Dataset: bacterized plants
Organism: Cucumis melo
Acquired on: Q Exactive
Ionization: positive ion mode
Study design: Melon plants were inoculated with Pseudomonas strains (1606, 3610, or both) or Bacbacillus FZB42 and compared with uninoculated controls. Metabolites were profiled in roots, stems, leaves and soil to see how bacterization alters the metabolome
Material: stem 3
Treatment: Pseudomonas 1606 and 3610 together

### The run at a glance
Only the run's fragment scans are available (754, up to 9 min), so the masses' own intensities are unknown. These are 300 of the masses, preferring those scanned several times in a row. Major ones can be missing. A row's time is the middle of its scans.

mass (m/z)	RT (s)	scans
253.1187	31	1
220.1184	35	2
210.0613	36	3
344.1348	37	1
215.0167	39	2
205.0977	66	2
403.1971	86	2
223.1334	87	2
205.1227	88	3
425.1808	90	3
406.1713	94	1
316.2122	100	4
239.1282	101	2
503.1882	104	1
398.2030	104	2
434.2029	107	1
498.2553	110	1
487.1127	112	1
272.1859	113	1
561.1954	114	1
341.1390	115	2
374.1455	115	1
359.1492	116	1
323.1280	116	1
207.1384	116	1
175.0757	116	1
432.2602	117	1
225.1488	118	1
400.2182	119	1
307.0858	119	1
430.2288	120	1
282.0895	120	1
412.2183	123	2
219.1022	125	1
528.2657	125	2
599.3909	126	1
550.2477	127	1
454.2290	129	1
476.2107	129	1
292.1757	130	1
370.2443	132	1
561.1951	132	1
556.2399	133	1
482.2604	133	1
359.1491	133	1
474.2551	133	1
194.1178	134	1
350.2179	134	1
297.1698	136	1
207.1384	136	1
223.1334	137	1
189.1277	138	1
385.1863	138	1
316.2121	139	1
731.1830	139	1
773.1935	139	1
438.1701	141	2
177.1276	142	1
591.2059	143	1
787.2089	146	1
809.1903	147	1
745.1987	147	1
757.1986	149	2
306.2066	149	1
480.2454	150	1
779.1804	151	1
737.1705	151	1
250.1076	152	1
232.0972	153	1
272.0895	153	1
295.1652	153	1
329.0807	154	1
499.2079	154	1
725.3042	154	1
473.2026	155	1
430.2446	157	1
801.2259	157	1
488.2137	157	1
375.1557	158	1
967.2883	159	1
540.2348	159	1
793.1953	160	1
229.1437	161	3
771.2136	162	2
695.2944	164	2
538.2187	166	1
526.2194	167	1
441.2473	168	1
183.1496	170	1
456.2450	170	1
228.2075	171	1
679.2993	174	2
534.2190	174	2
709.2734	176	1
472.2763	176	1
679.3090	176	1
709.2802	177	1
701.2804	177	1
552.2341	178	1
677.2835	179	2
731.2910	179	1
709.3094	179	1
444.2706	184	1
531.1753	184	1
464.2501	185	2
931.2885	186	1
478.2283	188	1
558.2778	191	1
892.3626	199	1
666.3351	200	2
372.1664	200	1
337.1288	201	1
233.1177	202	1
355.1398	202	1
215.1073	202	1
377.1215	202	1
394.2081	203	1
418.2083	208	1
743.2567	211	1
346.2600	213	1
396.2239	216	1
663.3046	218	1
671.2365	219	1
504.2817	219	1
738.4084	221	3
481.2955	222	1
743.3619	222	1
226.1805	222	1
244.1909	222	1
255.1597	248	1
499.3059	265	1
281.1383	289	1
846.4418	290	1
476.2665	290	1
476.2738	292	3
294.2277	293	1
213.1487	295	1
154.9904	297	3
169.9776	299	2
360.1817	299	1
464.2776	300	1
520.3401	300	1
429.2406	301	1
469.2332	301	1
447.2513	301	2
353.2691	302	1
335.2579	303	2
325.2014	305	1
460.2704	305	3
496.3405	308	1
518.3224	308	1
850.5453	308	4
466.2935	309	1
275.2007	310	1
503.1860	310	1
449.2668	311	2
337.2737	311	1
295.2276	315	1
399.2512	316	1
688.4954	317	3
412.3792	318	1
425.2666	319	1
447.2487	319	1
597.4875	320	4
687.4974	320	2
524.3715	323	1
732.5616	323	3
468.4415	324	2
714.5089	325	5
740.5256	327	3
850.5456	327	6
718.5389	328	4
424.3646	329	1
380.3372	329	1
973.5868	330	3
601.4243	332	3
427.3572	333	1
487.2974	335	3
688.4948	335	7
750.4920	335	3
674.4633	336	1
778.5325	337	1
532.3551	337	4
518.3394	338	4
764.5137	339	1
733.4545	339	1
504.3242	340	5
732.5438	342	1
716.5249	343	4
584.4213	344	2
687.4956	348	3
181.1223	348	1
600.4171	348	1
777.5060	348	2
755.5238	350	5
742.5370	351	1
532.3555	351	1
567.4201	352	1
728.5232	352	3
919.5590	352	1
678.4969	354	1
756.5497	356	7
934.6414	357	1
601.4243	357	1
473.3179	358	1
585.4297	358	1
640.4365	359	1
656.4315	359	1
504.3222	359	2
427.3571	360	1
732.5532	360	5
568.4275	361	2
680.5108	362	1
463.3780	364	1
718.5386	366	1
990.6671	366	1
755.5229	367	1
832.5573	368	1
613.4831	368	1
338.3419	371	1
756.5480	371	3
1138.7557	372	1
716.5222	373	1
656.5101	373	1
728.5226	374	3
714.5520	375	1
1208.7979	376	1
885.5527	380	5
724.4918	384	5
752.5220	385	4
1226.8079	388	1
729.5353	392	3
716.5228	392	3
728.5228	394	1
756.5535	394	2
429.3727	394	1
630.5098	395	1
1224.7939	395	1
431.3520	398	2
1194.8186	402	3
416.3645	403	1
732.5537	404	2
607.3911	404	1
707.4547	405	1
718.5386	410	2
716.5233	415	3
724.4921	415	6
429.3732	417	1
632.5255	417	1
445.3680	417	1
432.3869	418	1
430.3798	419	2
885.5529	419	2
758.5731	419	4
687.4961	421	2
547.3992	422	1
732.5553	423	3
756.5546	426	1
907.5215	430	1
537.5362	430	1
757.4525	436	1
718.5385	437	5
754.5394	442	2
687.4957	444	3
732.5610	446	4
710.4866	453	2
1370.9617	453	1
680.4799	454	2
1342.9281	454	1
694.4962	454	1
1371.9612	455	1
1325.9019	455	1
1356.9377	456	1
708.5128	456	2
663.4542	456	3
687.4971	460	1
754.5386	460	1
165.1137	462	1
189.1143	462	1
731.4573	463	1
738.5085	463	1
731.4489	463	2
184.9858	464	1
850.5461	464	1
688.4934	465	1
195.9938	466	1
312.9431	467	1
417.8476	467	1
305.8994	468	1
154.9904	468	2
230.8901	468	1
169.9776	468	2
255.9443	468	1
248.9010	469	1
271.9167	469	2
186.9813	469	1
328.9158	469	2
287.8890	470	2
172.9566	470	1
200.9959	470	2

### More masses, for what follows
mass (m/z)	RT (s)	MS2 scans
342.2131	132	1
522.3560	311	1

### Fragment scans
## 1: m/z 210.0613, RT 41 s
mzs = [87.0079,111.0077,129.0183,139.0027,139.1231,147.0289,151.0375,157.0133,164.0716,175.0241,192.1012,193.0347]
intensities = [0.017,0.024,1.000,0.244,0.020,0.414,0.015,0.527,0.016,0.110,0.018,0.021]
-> Citric acid, C6H8O7, [M+NH4]+, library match (level 2). SMILES O=C(O)CC(O)(CC(=O)O)C(=O)O. Compound class: Carboxylic acids and derivatives.
Peaks:
  87.0079 C3H3O3+
  111.0077 C5H3O3+
  129.0183 C5H5O4+
  147.0289 C5H7O5+ (CH5NO2 lost)
  157.0133 C6H5O5+ (2 H2O + NH3 lost)
  175.0241 C6H7O6+ (H2O + NH3 lost)
  193.0347 C6H9O7+ (NH3 lost)

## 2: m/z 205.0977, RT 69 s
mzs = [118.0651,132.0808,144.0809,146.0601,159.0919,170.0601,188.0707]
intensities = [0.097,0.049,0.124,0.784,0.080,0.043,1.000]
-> Tryptophan, C11H12N2O2, [M+H]+, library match (level 2). SMILES C(N)(Cc1c[nH]c2ccccc12)C(=O)O Could also be O=C(O)CNCc1c[nH]c2ccccc12.
Peaks:
  118.0651 C8H8N+ (C3H5NO2 lost)
  132.0808 C9H10N+ (C2H3NO2 lost)
  144.0809 C10H10N+ (CH3NO2 lost)
  146.0601 C9H8NO+ (C2H5NO lost)
  159.0919 C10H11N2+ (CH2O2 lost)
  170.0601 C11H8NO+ (H2O + NH3 lost)
  188.0707 C11H10NO2+ (NH3 lost)

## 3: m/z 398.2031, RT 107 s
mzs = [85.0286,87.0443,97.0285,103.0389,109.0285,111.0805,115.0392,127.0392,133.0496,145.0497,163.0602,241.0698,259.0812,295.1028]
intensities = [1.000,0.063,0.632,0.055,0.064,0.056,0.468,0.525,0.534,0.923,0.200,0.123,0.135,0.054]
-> Tentatively C=C(C)CCOC1OC(COC2OCC(O)C(O)C2O)C(O)C(O)C1O or a related isomer (C16H28O10, [M+NH4]+). Likely class: Fatty Acyls.
Peaks:
  85.0286 C4H5O2+
  87.0443 C4H7O2+
  97.0285 C5H5O2+
  103.0389 C4H7O3+
  109.0285 C6H5O2+
  111.0805 C7H11O+
  115.0392 C5H7O3+
  127.0392 C6H7O3+
  133.0496 C5H9O4+
  145.0497 C6H9O4+
  163.0602 C6H11O5+
  295.1028 C11H19O9+
Structure candidates for C16H28O10 [M+NH4]+, most likely first:
  0.08 C=C(C)CCOC1OC(COC2OCC(O)C(O)C2O)C(O)C(O)C1O
  0.05 C=C(C)CCOC1OC(COC2OC(CO)C(O)C2O)C(O)C(O)C1O
  0.05 CCC=CCOC1OC(COC2OCC(O)C(O)C2O)C(O)C(O)C1O
  0.82 something else

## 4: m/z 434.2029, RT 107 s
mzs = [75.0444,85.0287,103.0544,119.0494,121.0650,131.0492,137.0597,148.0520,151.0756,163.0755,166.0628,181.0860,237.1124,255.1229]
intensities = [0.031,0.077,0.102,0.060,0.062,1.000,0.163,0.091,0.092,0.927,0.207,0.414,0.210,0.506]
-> Tentatively COc1cc(C=CCO)ccc1OC(CO)COC1OC(CO)C(O)C(O)C1O or a related isomer (C19H28O10, [M+NH4]+).
Peaks:
  85.0287 C4H5O2+
  103.0544 C8H7+
  119.0494 C8H7O+
  121.0650 C8H9O+
  131.0492 C9H7O+
  137.0597 C8H9O2+
  151.0756 C9H11O2+
  163.0755 C10H11O2+
  166.0628 C9H10O3+•
  181.0860 C10H13O3+
  237.1124 C13H17O4+
  255.1229 C13H19O5+
Structure candidates for C19H28O10 [M+NH4]+, most likely first:
  0.28 COc1cc(C=CCO)ccc1OC(CO)COC1OC(CO)C(O)C(O)C1O
  0.13 COc1cc(C=CCOC(CO)COC2OC(CO)C(O)C(O)C2O)ccc1O
  0.59 something else

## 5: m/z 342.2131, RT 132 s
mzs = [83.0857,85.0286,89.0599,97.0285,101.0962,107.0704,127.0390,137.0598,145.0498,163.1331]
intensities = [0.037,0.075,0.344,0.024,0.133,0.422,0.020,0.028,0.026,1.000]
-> Likely CCCCOCCOCCOC1OC(CO)C(O)C(O)C1O or a close isomer (C14H28O8, [M+NH4]+). Likely class: Organooxygen compounds.
Peaks:
  85.0286 C4H5O2+
  89.0599 C4H9O2+
  101.0962 C6H13O+
  107.0704 C4H11O3+
  163.1331 C8H19O3+

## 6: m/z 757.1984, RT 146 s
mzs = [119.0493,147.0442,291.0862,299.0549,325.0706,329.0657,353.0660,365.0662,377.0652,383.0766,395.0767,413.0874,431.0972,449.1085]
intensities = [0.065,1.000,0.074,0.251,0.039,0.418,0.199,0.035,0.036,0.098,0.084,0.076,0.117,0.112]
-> Isoorientin 2''-[p-coumaroyl-(->6)-glucoside], O=C(C=Cc1ccc(O)cc1)OCC1OC(OC2C(c3c(O)cc4oc(-c5ccc(O)c(O)c5)cc(=O)c4c3O)OC(CO)C(O)C2O)C(O)C(O)C1O or a close isomer (C36H36O18, [M+H]+). Likely class: Flavonoids.
Peaks:
  119.0493 C8H7O+
  147.0442 C9H7O2+
  291.0862 C15H15O6+
  299.0549 C16H11O6+
  329.0657 C17H13O7+
  353.0660 C19H13O7+
  383.0766 C20H15O8+
  395.0767 C21H15O8+
  413.0874 C21H17O9+
  431.0972 C21H19O10+
  449.1085 C21H21O11+
Structure candidates for C36H36O18 [M+H]+, most likely first:
  0.10 Isoorientin 2''-[p-coumaroyl-(->6)-glucoside], O=C(C=Cc1ccc(O)cc1)OCC1OC(OC2C(c3c(O)cc4oc(-c5ccc(O)c(O)c5)cc(=O)c4c3O)OC(CO)C(O)C2O)C(O)C(O)C1O
  0.07 O=C(C=Cc1ccc(O)cc1)OCC1OC(Oc2cc3oc(-c4ccc(O)c(O)c4)cc(=O)c3c(O)c2C2OC(CO)C(O)C(O)C2O)C(O)C(O)C1O (in silico)
  0.83 something else

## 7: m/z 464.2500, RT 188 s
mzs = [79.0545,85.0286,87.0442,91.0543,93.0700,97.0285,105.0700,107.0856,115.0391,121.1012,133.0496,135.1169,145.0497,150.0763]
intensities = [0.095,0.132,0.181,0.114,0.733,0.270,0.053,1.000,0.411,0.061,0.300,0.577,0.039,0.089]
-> [M+NH4]+ of C21H34O10; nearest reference CC1(C)C2CC=C(COC3OC(COC4OCC(O)(CO)C4O)C(O)C(O)C3O)C1C2, or a close isomer.
Peaks:
  79.0545 C6H7+
  85.0286 C4H5O2+
  87.0442 C4H7O2+
  91.0543 C7H7+
  93.0700 C7H9+
  97.0285 C5H5O2+
  105.0700 C8H9+
  107.0856 C8H11+
  115.0391 C5H7O3+
  133.0496 C5H9O4+
  135.1169 C10H15+
  145.0497 C6H9O4+
  150.0763 C5H12NO4+

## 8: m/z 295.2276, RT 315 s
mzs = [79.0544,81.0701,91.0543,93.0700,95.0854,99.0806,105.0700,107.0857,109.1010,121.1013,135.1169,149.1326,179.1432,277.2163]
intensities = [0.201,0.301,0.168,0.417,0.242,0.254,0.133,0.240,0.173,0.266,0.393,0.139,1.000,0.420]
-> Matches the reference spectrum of FA 18:3;O: C18H30O3, ion [M+H]+.
Peaks:
  79.0544 C6H7+
  81.0701 C6H9+
  91.0543 C7H7+
  93.0700 C7H9+
  95.0854 C7H11+
  99.0806 C6H11O+
  105.0700 C8H9+
  107.0857 C8H11+
  109.1010 C8H13+
  121.1013 C9H13+
  135.1169 C10H15+
  149.1326 C11H17+
  179.1432 C12H19O+
  277.2163 C18H29O2+ (H2O lost)

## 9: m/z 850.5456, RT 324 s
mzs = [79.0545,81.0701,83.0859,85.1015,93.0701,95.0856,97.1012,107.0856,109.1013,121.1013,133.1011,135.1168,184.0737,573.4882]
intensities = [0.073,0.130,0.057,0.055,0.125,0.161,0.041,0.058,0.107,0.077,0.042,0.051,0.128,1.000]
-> PI 34:3, C43H77O13P, [M+NH4]+; phosphatidylinositol by its class-specific fragments.
Peaks:
  79.0545 C6H7+
  81.0701 C6H9+
  83.0859 C6H11+
  85.1015 C6H13+
  93.0701 C7H9+
  95.0856 C7H11+
  97.1012 C7H13+
  107.0856 C8H11+
  109.1013 C8H13+
  121.1013 C9H13+
  133.1011 C10H13+
  135.1168 C10H15+
  573.4882 C37H65O4+

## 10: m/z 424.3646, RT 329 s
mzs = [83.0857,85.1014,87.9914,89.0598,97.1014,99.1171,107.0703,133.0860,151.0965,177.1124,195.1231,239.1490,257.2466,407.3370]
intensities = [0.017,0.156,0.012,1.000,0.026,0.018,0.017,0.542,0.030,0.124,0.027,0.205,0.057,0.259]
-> Likely Laureth-5, CCCCCCCCCCCCOCCOCCOCCOCCOCCO or a close isomer (C22H46O6, [M+NH4]+). Likely class: Organooxygen compounds.
Peaks:
  85.1014 C6H13+
  239.1490 C10H23O6+
  407.3370 C22H47O6+ (NH3 lost)

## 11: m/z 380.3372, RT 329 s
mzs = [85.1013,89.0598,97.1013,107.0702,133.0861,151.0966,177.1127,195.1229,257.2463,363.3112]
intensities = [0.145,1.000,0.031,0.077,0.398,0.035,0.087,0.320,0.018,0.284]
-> Likely 3,6,9,12-Tetraoxatetracosan-1-ol, CCCCCCCCCCCCOCCOCCOCCOCCO or a close isomer (C20H42O5, [M+NH4]+).
Peaks:
  85.1013 C6H13+
  107.0702 C4H11O3+
  195.1229 C8H19O5+
  363.3112 C20H43O5+ (NH3 lost)

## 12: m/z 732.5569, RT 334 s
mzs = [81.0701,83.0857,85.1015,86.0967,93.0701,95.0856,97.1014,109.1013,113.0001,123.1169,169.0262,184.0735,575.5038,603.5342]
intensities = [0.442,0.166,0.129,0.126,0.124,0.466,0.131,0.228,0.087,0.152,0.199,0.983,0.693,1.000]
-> PC 32:1, C40H78NO8P, [M+H]+; phosphatidylcholine by its class-specific fragments.
Peaks:
  81.0701 C6H9+
  83.0857 C6H11+
  85.1015 C6H13+
  86.0967 C5H12N+
  93.0701 C7H9+
  95.0856 C7H11+
  97.1014 C7H13+
  109.1013 C8H13+
  113.0001 CH6O4P+
  123.1169 C9H15+
  169.0262 C4H10O5P+
  184.0735 C5H15NO4P+
  575.5038 C37H67O4+
  603.5342 C39H71O4+

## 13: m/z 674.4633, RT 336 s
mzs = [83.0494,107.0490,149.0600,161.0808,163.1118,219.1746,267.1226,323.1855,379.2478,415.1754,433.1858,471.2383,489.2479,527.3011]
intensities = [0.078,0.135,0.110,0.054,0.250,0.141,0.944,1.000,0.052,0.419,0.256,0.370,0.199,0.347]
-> Likely CC(C)(C)c1cc(CCC(=O)OCC(CO)(CO)COC(=O)CCc2cc(C(C)(C)C)c(O)c(C(C)(C)C)c2)cc(C(C)(C)C)c1O (C39H60O8, [M+NH4]+). Likely class: Benzene and substituted derivatives.
Peaks:
  83.0494 C5H7O+
  107.0490 C7H7O+ hydroxybenzyl
  149.0600 C9H9O2+
  161.0808 C7H13O4+
  163.1118 C11H15O+
  219.1746 C15H23O+
  267.1226 C14H19O5+
  323.1855 C18H27O5+
  379.2478 C22H35O5+
  433.1858 C23H29O8+
  489.2479 C27H37O8+
Structure candidates for C39H60O8 [M+NH4]+, most likely first:
  0.77 CC(C)(C)c1cc(CCC(=O)OCC(CO)(CO)COC(=O)CCc2cc(C(C)(C)C)c(O)c(C(C)(C)C)c2)cc(C(C)(C)C)c1O
  0.23 something else

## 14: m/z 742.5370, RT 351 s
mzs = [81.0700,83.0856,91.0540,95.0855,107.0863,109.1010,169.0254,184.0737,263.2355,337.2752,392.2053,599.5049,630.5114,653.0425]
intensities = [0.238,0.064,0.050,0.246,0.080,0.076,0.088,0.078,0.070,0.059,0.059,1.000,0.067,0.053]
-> Tentatively CCCCCC=CCC=CCCCCCCCC(=O)OCC(COP(=O)(O)OCC)OC(=O)CCCCCCCC=CCC=CCCCCC or a related isomer (C41H73O8P, [M+NH4]+).
Peaks:
  81.0700 C6H9+
  83.0856 C6H11+
  91.0540 C7H7+
  95.0855 C7H11+
  107.0863 C8H11+
  109.1010 C8H13+
  169.0254 C4H10O5P+
  184.0737 C5H15NO4P+
  337.2752 C21H37O3+
  599.5049 C39H67O4+
  630.5114 C39H68NO5+

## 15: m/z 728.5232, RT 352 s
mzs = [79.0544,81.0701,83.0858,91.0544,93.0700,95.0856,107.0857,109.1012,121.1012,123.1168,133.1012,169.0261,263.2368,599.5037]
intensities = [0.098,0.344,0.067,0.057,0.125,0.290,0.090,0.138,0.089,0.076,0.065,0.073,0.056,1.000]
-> Likely CCCCCC=CCC=CCCCCCCCC(=O)OCC(COP(=O)(O)OC)OC(=O)CCCCCCCC=CCC=CCCCCC or a close isomer (C40H71O8P, [M+NH4]+). Likely class: Glycerophospholipids.
Peaks:
  79.0544 C6H7+
  81.0701 C6H9+
  83.0858 C6H11+
  91.0544 C7H7+
  93.0700 C7H9+
  95.0856 C7H11+
  107.0857 C8H11+
  109.1012 C8H13+
  121.1012 C9H13+
  123.1168 C9H15+
  133.1012 C10H13+
  169.0261 C4H10O5P+
  263.2368 C18H31O+
  599.5037 C39H67O4+

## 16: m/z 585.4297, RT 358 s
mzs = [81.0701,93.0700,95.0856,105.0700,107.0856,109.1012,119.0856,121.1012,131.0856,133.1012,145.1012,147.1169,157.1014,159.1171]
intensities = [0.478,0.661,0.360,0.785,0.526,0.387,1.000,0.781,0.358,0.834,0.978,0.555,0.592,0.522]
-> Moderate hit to Antheraxanthin, CC(C=CC12OC1(C)CC(O)CC2(C)C)=CC=CC(C)=CC=CC=C(C)C=CC=C(C)C=CC1=C(C)CC(O)CC1(C)C; C40H56O3 as [M+H]+. The formula is firmer than the structure.
Peaks:
  93.0700 C7H9+
  95.0856 C7H11+
  105.0700 C8H9+
  107.0856 C8H11+
  109.1012 C8H13+
  119.0856 C9H11+
  121.1012 C9H13+
  131.0856 C10H11+
  133.1012 C10H13+
  145.1012 C11H13+
  147.1169 C11H15+
  157.1014 C12H13+
  159.1171 C12H15+

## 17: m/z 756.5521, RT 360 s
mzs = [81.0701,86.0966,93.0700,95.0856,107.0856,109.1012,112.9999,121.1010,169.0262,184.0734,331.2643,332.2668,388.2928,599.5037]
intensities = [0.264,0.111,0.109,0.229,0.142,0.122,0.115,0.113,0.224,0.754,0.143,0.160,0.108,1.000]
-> PC 34:3, C42H78NO8P, [M+H]+; phosphatidylcholine by its class-specific fragments. Sum composition; the individual chains are not resolved.
Peaks:
  81.0701 C6H9+
  86.0966 C5H12N+
  93.0700 C7H9+
  95.0856 C7H11+
  107.0856 C8H11+
  109.1012 C8H13+
  112.9999 CH6O4P+
  121.1010 C9H13+
  169.0262 C4H10O5P+
  184.0734 C5H15NO4P+
  331.2643 C22H35O2+
  599.5037 C39H67O4+

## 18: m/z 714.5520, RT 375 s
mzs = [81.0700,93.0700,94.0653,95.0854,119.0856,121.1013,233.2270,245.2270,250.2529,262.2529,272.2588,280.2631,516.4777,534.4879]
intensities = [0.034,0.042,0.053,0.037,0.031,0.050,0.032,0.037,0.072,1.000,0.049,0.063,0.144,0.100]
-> A weak lead: HexCer 34:2;O3, C40H75NO9, [M+H]+.
Peaks:
  93.0700 C7H9+
  94.0653 C6H8N+
  121.1013 C9H13+
  250.2529 C17H32N+
  262.2529 C18H32N+
  272.2588 C16H34NO2+
  280.2631 C18H34NO+
  516.4777 C34H62NO2+
  534.4879 C34H64NO3+

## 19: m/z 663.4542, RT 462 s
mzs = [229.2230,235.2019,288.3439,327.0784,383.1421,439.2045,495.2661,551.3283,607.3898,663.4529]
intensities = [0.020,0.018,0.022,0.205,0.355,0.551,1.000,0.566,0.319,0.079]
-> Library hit: Tris(2,4-di-tert-butylphenyl)phosphate; C42H63O4P; [M+H]+; CC(C)(C)c1ccc(OP(=O)(Oc2ccc(C(C)(C)C)cc2C(C)(C)C)Oc2ccc(C(C)(C)C)cc2C(C)(C)C)c(C(C)(C)C)c1. Class: Organic phosphoric acids and derivatives.
Peaks:
  383.1421 C22H24O4P+
  439.2045 C26H32O4P+
  495.2661 C30H40O4P+
  551.3283 C34H48O4P+
  607.3898 C38H56O4P+ (C4H8 lost)
  663.4529 precursor

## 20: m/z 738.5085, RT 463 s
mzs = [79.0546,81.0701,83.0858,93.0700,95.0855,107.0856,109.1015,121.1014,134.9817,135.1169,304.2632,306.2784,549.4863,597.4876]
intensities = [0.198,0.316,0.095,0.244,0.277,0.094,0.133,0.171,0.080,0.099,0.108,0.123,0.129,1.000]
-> Fragments are those of a phosphatidylethanolamine. Mass fits PE 36:5, C41H72NO8P, as [M+H]+.
Peaks:
  79.0546 C6H7+
  81.0701 C6H9+
  83.0858 C6H11+
  93.0700 C7H9+
  95.0855 C7H11+
  107.0856 C8H11+
  109.1015 C8H13+
  121.1014 C9H13+
  135.1169 C10H15+
  304.2632 C20H34NO+
  306.2784 C20H36NO+
  549.4863 C35H65O4+
  597.4876 C39H65O4+

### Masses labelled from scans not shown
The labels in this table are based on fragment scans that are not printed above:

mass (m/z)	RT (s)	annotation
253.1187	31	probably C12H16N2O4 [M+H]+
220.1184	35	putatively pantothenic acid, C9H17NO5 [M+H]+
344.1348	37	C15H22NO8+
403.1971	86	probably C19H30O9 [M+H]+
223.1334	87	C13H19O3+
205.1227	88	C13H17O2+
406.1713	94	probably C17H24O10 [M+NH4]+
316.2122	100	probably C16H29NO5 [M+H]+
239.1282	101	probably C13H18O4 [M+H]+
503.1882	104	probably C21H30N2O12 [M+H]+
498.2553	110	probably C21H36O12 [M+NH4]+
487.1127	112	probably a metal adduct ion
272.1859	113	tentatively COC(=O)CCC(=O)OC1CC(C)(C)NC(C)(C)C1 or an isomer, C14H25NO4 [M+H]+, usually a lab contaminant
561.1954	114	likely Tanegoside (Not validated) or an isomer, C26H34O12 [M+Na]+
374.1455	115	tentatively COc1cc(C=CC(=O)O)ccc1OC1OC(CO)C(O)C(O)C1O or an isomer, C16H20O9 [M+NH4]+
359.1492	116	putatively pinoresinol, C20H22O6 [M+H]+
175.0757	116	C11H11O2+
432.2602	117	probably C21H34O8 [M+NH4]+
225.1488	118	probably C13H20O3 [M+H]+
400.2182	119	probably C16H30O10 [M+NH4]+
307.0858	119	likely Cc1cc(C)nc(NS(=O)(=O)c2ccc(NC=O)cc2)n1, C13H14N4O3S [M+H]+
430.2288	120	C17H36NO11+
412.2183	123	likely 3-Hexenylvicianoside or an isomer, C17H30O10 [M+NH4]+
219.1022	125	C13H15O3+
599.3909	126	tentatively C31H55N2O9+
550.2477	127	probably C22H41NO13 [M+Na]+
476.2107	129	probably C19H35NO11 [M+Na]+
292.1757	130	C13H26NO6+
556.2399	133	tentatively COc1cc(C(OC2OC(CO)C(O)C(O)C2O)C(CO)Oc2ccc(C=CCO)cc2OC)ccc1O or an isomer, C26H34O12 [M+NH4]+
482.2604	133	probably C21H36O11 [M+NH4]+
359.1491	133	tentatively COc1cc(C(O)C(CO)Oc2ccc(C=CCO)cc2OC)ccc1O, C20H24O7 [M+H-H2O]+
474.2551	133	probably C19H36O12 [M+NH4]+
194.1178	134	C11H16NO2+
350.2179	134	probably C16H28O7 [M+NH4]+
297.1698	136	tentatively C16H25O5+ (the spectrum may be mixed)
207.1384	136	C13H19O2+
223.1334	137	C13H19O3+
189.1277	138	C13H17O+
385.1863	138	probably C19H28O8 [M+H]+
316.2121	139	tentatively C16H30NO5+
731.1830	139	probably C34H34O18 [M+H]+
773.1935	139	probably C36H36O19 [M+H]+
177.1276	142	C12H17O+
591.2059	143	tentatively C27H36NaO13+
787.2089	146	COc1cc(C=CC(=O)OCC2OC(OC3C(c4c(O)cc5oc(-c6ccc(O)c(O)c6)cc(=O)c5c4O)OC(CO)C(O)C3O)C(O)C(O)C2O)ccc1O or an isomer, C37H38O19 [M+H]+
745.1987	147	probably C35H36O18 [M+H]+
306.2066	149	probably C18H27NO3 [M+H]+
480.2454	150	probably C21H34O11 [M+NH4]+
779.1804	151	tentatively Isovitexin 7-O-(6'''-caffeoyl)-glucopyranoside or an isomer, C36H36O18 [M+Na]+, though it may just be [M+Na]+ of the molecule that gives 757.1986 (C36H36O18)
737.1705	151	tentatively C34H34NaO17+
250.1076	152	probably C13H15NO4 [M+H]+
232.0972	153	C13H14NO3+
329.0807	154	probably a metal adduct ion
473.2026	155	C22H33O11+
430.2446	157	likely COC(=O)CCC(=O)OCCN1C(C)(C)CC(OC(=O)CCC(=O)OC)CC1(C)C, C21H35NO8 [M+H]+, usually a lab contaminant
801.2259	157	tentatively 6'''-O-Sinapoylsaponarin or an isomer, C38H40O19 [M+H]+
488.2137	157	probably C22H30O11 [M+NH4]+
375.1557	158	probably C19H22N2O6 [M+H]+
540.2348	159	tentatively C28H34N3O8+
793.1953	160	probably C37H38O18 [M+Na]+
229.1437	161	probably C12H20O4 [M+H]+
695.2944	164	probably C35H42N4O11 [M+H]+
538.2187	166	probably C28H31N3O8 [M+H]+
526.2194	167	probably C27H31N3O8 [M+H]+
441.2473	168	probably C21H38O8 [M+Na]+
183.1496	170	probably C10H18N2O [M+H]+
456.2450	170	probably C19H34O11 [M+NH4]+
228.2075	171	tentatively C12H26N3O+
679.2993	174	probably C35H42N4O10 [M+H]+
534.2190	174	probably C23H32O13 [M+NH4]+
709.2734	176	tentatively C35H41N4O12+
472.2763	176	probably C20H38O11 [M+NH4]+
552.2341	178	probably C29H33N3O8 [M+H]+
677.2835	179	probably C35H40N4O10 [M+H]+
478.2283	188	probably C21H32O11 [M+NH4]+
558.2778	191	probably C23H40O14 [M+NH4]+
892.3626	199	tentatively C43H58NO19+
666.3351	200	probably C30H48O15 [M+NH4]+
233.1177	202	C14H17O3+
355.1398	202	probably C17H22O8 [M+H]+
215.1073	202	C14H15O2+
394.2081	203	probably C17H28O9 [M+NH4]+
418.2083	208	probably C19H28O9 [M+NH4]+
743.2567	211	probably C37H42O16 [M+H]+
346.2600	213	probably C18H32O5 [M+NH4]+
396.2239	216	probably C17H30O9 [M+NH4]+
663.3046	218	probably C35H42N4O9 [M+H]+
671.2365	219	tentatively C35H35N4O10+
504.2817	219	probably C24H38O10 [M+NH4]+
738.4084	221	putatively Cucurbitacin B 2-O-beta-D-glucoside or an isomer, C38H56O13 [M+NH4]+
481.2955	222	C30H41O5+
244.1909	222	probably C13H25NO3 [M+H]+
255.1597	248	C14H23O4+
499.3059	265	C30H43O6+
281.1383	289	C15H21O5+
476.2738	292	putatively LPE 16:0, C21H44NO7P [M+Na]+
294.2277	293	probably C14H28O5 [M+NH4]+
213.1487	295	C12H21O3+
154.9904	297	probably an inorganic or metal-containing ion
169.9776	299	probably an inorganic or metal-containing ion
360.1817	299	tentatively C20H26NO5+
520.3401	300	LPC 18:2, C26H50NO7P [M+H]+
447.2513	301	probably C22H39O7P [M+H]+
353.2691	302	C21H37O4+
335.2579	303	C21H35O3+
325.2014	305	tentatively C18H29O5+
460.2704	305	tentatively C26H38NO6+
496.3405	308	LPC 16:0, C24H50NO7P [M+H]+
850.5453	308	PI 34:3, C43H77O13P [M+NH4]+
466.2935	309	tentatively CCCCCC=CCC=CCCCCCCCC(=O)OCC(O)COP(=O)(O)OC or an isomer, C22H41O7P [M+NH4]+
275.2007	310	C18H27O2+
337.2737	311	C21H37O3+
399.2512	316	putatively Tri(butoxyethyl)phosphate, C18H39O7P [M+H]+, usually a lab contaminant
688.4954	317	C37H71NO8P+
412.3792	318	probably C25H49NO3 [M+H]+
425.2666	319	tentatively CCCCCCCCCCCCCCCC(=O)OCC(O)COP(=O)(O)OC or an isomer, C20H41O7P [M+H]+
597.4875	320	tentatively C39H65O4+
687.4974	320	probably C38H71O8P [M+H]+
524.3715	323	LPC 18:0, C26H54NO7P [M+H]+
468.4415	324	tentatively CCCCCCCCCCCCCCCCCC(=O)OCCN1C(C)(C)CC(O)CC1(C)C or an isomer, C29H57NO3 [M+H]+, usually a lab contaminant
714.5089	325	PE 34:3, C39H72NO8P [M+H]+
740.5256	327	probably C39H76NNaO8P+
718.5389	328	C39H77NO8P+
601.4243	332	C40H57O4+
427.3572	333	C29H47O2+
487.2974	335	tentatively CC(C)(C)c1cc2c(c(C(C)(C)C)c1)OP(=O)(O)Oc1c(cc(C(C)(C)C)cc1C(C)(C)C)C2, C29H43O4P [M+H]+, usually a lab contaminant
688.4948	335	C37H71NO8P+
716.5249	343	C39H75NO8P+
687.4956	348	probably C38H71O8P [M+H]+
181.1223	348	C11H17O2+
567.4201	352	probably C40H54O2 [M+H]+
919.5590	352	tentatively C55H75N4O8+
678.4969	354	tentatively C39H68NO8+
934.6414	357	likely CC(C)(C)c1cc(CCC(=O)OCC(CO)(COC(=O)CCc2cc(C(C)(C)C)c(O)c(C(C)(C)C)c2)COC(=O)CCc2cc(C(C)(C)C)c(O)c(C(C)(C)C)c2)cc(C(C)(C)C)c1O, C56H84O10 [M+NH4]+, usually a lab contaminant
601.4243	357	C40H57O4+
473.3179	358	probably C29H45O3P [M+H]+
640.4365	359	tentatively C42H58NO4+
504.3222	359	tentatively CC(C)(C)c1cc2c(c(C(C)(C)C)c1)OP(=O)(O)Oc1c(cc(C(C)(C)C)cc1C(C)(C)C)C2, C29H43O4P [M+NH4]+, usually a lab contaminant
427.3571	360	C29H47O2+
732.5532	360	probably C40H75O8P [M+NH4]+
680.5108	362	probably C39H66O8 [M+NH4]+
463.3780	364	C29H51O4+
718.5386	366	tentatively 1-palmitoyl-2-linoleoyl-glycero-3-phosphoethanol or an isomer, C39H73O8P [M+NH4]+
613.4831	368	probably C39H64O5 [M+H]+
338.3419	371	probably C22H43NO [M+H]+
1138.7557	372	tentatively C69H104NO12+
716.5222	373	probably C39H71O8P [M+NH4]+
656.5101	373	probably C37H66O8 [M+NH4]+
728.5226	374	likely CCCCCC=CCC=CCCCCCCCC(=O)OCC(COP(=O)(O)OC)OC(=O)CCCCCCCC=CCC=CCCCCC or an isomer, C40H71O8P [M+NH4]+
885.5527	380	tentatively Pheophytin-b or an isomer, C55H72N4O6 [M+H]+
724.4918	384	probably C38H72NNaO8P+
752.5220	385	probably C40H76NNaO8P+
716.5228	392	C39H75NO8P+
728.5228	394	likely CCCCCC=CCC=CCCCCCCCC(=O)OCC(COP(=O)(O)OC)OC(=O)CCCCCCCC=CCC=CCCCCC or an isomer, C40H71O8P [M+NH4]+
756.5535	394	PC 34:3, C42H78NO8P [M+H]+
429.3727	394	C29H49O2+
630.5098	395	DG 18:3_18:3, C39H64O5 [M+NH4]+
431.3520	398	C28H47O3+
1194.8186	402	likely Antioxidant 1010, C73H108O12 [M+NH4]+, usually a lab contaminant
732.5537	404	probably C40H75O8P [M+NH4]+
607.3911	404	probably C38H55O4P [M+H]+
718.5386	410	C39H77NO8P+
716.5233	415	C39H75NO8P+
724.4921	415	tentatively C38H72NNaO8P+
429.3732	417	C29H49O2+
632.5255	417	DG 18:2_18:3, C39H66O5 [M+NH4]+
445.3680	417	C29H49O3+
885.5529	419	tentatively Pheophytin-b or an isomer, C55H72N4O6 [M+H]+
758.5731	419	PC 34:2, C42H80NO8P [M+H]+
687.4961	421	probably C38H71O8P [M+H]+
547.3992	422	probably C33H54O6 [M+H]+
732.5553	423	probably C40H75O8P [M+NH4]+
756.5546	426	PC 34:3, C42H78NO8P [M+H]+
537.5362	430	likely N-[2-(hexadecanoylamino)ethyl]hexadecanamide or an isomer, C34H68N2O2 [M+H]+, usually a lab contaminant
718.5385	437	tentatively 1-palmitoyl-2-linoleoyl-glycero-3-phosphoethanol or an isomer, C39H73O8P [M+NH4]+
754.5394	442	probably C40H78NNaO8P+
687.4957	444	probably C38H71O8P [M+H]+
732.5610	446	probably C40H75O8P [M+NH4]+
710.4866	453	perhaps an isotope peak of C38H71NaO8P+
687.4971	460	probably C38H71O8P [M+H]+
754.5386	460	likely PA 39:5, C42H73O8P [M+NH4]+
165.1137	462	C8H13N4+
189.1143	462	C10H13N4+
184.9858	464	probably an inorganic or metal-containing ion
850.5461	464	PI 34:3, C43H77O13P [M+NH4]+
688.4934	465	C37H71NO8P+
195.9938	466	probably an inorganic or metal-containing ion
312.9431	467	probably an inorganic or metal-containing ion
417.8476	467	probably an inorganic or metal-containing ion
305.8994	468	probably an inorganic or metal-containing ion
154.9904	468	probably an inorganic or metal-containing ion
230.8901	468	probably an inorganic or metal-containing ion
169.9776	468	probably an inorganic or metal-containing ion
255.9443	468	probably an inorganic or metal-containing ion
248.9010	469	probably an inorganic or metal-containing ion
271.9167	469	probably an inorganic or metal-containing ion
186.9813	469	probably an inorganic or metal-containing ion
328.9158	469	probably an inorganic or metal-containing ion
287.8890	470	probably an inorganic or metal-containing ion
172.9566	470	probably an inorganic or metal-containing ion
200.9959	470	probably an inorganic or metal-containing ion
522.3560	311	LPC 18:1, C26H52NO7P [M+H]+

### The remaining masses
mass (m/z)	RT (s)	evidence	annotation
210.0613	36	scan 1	putatively Citric acid, C6H8O7 [M+NH4]+
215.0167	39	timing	probably [M+Na]+ of the molecule that gives 210.0613 (putatively Citric acid)
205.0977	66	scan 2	putatively Tryptophan or an isomer, C11H12N2O2 [M+H]+
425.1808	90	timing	probably [M+Na]+ of the molecule that gives 403.1971 (C19H30O9)
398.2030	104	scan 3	tentatively C=C(C)CCOC1OC(COC2OCC(O)C(O)C2O)C(O)C(O)C1O or an isomer, C16H28O10 [M+NH4]+
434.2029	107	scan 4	tentatively COc1cc(C=CCO)ccc1OC(CO)COC1OC(CO)C(O)C(O)C1O or an isomer, C19H28O10 [M+NH4]+
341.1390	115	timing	probably [M+H-H2O]+ of the molecule that gives 359.1492 (putatively pinoresinol)
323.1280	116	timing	probably [M+H-2H2O]+ of the molecule that gives 359.1492 (putatively pinoresinol)
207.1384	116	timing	probably [M+H-H2O]+ of the molecule that gives 225.1488 (C13H20O3)
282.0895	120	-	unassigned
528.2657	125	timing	probably [M+H]+ of the molecule that gives 550.2477 (C22H41NO13)
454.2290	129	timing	probably [M+H]+ of the molecule that gives 476.2107 (C19H35NO11)
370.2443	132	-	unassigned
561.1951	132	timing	probably [M+Na]+ of the molecule that gives 556.2399 (C26H34O12)
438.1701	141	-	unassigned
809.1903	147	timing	probably [M+Na]+ of the molecule that gives 787.2089 (C37H38O19)
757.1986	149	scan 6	Isoorientin 2''-[p-coumaroyl-(->6)-glucoside] or an isomer, C36H36O18 [M+H]+
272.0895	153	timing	probably [M+Na]+ of the molecule that gives 250.1076 (C13H15NO4)
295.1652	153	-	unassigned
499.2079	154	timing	probably [2M+H]+ of the molecule that gives 250.1076 (C13H15NO4)
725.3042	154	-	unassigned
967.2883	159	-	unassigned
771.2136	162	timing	probably [M+H]+ of the molecule that gives 793.1953 (C37H38O18)
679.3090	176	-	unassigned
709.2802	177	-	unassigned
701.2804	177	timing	probably [M+Na]+ of the molecule that gives 679.2993 (C35H42N4O10)
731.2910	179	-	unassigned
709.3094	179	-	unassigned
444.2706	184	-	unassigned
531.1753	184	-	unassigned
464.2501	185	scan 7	tentatively CC1(C)C2CC=C(COC3OC(COC4OCC(O)(CO)C4O)C(O)C(O)C3O)C1C2 or an isomer, C21H34O10 [M+NH4]+
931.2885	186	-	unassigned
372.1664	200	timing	probably [M+NH4]+ of the molecule that gives 355.1398 (C17H22O8)
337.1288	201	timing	probably [M+H-H2O]+ of the molecule that gives 355.1398 (C17H22O8)
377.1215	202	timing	probably [M+Na]+ of the molecule that gives 355.1398 (C17H22O8)
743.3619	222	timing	probably [M+Na]+ of the molecule that gives 738.4084 (putatively Cucurbitacin B 2-O-beta-D-glucoside or an isomer)
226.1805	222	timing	probably [M+H-H2O]+ of the molecule that gives 244.1909 (C13H25NO3)
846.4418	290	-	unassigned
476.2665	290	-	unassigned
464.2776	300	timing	probably [M+NH4]+ of the molecule that gives 447.2513 (C22H39O7P)
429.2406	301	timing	probably [M+H-H2O]+ of the molecule that gives 447.2513 (C22H39O7P)
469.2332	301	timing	probably [M+Na]+ of the molecule that gives 447.2513 (C22H39O7P)
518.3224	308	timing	probably [M+Na]+ of the molecule that gives 496.3405 (LPC 16:0)
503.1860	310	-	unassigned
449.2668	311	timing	probably [M+H]+ of the molecule that gives 466.2935 (tentatively CCCCCC=CCC=CCCCCCCCC(=O)OCC(O)COP(=O)(O)OC or an isomer)
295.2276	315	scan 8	putatively FA 18:3;O, C18H30O3 [M+H]+
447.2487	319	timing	probably [M+Na]+ of the molecule that gives 425.2666 (tentatively CCCCCCCCCCCCCCCC(=O)OCC(O)COP(=O)(O)OC or an isomer)
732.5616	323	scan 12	PC 32:1, C40H78NO8P [M+H]+
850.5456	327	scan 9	PI 34:3, C43H77O13P [M+NH4]+
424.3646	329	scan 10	likely Laureth-5 or an isomer, C22H46O6 [M+NH4]+, usually a lab contaminant
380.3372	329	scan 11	likely 3,6,9,12-Tetraoxatetracosan-1-ol or an isomer, C20H42O5 [M+NH4]+, usually a lab contaminant
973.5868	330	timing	probably [2M+H]+ of the molecule that gives 487.2974 (C29H43O4P), usually a lab contaminant
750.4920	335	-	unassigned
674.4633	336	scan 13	likely CC(C)(C)c1cc(CCC(=O)OCC(CO)(CO)COC(=O)CCc2cc(C(C)(C)C)c(O)c(C(C)(C)C)c2)cc(C(C)(C)C)c1O, C39H60O8 [M+NH4]+, usually a lab contaminant
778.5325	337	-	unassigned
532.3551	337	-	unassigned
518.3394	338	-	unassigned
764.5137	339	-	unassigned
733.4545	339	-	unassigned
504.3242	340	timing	probably [M+NH4]+ of the molecule that gives 487.2974 (C29H43O4P), usually a lab contaminant
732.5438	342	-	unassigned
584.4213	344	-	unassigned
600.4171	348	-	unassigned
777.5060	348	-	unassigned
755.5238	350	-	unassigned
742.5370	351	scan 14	tentatively CCCCCC=CCC=CCCCCCCCC(=O)OCC(COP(=O)(O)OCC)OC(=O)CCCCCCCC=CCC=CCCCCC or an isomer, C41H73O8P [M+NH4]+
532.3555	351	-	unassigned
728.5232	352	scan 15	likely CCCCCC=CCC=CCCCCCCCC(=O)OCC(COP(=O)(O)OC)OC(=O)CCCCCCCC=CCC=CCCCCC or an isomer, C40H71O8P [M+NH4]+
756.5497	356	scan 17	PC 34:3, C42H78NO8P [M+H]+
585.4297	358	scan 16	tentatively Antheraxanthin or an isomer, C40H56O3 [M+H]+
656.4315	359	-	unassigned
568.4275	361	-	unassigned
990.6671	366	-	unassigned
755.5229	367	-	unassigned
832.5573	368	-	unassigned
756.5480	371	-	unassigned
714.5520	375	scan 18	tentatively HexCer 34:2;O3, C40H75NO9 [M+H]+
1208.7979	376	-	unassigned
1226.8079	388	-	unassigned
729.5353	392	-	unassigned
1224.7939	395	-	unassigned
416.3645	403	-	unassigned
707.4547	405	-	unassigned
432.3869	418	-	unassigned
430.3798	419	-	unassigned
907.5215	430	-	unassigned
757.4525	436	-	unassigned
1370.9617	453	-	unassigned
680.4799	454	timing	probably [M+NH4]+ of the molecule that gives 663.4542 (putatively Tris(2,4-di-tert-butylphenyl)phosphate), usually a lab contaminant
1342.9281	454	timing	probably [2M+NH4]+ of the molecule that gives 663.4542 (putatively Tris(2,4-di-tert-butylphenyl)phosphate), usually a lab contaminant
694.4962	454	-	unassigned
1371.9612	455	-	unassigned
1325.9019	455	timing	probably [2M+H]+ of the molecule that gives 663.4542 (putatively Tris(2,4-di-tert-butylphenyl)phosphate), usually a lab contaminant
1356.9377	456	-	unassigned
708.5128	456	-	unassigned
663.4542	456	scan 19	putatively Tris(2,4-di-tert-butylphenyl)phosphate, C42H63O4P [M+H]+, usually a lab contaminant
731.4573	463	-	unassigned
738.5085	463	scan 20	PE 36:5, C41H72NO8P [M+H]+
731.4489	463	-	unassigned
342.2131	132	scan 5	likely CCCCOCCOCCOC1OC(CO)C(O)C(O)C1O or an isomer, C14H28O8 [M+NH4]+, usually a lab contaminant

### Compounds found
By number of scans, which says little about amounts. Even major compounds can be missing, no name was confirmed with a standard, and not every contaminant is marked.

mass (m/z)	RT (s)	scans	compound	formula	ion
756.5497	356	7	PC 34:3	C42H78NO8P	[M+H]+
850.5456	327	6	PI 34:3	C43H77O13P	[M+NH4]+
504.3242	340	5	tentatively CC(C)(C)c1cc2c(c(C(C)(C)C)c1)OP(=O)(O)Oc1c(cc(C(C)(C)C)cc1C(C)(C)C)C2, usually a lab contaminant	C29H43O4P	probably [M+NH4]+
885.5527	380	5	tentatively Pheophytin-b or an isomer	C55H72N4O6	[M+H]+
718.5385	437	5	tentatively 1-palmitoyl-2-linoleoyl-glycero-3-phosphoethanol or an isomer	C39H73O8P	[M+NH4]+
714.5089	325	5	PE 34:3	C39H72NO8P	[M+H]+
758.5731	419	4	PC 34:2	C42H80NO8P	[M+H]+
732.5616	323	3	PC 32:1	C40H78NO8P	[M+H]+
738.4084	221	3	putatively Cucurbitacin B 2-O-beta-D-glucoside or an isomer	C38H56O13	[M+NH4]+
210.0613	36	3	putatively Citric acid	C6H8O7	[M+NH4]+
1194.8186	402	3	likely Antioxidant 1010, usually a lab contaminant	C73H108O12	[M+NH4]+
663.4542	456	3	putatively Tris(2,4-di-tert-butylphenyl)phosphate, usually a lab contaminant	C42H63O4P	[M+H]+
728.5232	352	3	likely CCCCCC=CCC=CCCCCCCCC(=O)OCC(COP(=O)(O)OC)OC(=O)CCCCCCCC=CCC=CCCCCC or an isomer	C40H71O8P	[M+NH4]+
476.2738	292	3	putatively LPE 16:0	C21H44NO7P	[M+Na]+
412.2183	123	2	likely 3-Hexenylvicianoside or an isomer	C17H30O10	[M+NH4]+
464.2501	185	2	tentatively CC1(C)C2CC=C(COC3OC(COC4OCC(O)(CO)C4O)C(O)C(O)C3O)C1C2 or an isomer	C21H34O10	[M+NH4]+
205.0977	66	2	putatively Tryptophan or an isomer	C11H12N2O2	[M+H]+
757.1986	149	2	Isoorientin 2''-[p-coumaroyl-(->6)-glucoside] or an isomer	C36H36O18	[M+H]+
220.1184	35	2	putatively pantothenic acid	C9H17NO5	[M+H]+
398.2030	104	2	tentatively C=C(C)CCOC1OC(COC2OCC(O)C(O)C2O)C(O)C(O)C1O or an isomer	C16H28O10	[M+NH4]+
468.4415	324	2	tentatively CCCCCCCCCCCCCCCCCC(=O)OCCN1C(C)(C)CC(O)CC1(C)C or an isomer, usually a lab contaminant	C29H57NO3	[M+H]+
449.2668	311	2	tentatively CCCCCC=CCC=CCCCCCCCC(=O)OCC(O)COP(=O)(O)OC or an isomer	C22H41O7P	probably [M+H]+
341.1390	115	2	putatively pinoresinol	C20H22O6	probably [M+H-H2O]+
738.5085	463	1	PE 36:5	C41H72NO8P	[M+H]+
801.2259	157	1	tentatively 6'''-O-Sinapoylsaponarin or an isomer	C38H40O19	[M+H]+
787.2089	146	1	COc1cc(C=CC(=O)OCC2OC(OC3C(c4c(O)cc5oc(-c6ccc(O)c(O)c6)cc(=O)c5c4O)OC(CO)C(O)C3O)C(O)C(O)C2O)ccc1O or an isomer	C37H38O19	[M+H]+
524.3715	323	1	LPC 18:0	C26H54NO7P	[M+H]+
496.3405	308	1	LPC 16:0	C24H50NO7P	[M+H]+
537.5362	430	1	likely N-[2-(hexadecanoylamino)ethyl]hexadecanamide or an isomer, usually a lab contaminant	C34H68N2O2	[M+H]+
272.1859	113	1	tentatively COC(=O)CCC(=O)OC1CC(C)(C)NC(C)(C)C1 or an isomer, usually a lab contaminant	C14H25NO4	[M+H]+
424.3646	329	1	likely Laureth-5 or an isomer, usually a lab contaminant	C22H46O6	[M+NH4]+
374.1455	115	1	tentatively COc1cc(C=CC(=O)O)ccc1OC1OC(CO)C(O)C(O)C1O or an isomer	C16H20O9	[M+NH4]+
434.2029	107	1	tentatively COc1cc(C=CCO)ccc1OC(CO)COC1OC(CO)C(O)C(O)C1O or an isomer	C19H28O10	[M+NH4]+
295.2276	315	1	putatively FA 18:3;O	C18H30O3	[M+H]+
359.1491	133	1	tentatively COc1cc(C(O)C(CO)Oc2ccc(C=CCO)cc2OC)ccc1O	C20H24O7	[M+H-H2O]+
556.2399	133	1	tentatively COc1cc(C(OC2OC(CO)C(O)C(O)C2O)C(CO)Oc2ccc(C=CCO)cc2OC)ccc1O or an isomer	C26H34O12	[M+NH4]+
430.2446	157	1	likely COC(=O)CCC(=O)OCCN1C(C)(C)CC(OC(=O)CCC(=O)OC)CC1(C)C, usually a lab contaminant	C21H35NO8	[M+H]+
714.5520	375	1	tentatively HexCer 34:2;O3	C40H75NO9	[M+H]+
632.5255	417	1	DG 18:2_18:3	C39H66O5	[M+NH4]+
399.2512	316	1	putatively Tri(butoxyethyl)phosphate, usually a lab contaminant	C18H39O7P	[M+H]+
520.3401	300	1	LPC 18:2	C26H50NO7P	[M+H]+
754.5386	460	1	likely PA 39:5	C42H73O8P	[M+NH4]+
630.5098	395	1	DG 18:3_18:3	C39H64O5	[M+NH4]+
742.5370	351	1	tentatively CCCCCC=CCC=CCCCCCCCC(=O)OCC(COP(=O)(O)OCC)OC(=O)CCCCCCCC=CCC=CCCCCC or an isomer	C41H73O8P	[M+NH4]+
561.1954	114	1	likely Tanegoside (Not validated) or an isomer	C26H34O12	[M+Na]+
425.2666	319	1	tentatively CCCCCCCCCCCCCCCC(=O)OCC(O)COP(=O)(O)OC or an isomer	C20H41O7P	[M+H]+
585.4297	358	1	tentatively Antheraxanthin or an isomer	C40H56O3	[M+H]+
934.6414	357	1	likely CC(C)(C)c1cc(CCC(=O)OCC(CO)(COC(=O)CCc2cc(C(C)(C)C)c(O)c(C(C)(C)C)c2)COC(=O)CCc2cc(C(C)(C)C)c(O)c(C(C)(C)C)c2)cc(C(C)(C)C)c1O, usually a lab contaminant	C56H84O10	[M+NH4]+
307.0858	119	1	likely Cc1cc(C)nc(NS(=O)(=O)c2ccc(NC=O)cc2)n1	C13H14N4O3S	[M+H]+
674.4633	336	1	likely CC(C)(C)c1cc(CCC(=O)OCC(CO)(CO)COC(=O)CCc2cc(C(C)(C)C)c(O)c(C(C)(C)C)c2)cc(C(C)(C)C)c1O, usually a lab contaminant	C39H60O8	[M+NH4]+
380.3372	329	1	likely 3,6,9,12-Tetraoxatetracosan-1-ol or an isomer, usually a lab contaminant	C20H42O5	[M+NH4]+
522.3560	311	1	LPC 18:1	C26H52NO7P	[M+H]+
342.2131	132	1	likely CCCCOCCOCCOC1OC(CO)C(O)C(O)C1O or an isomer, usually a lab contaminant	C14H28O8	[M+NH4]+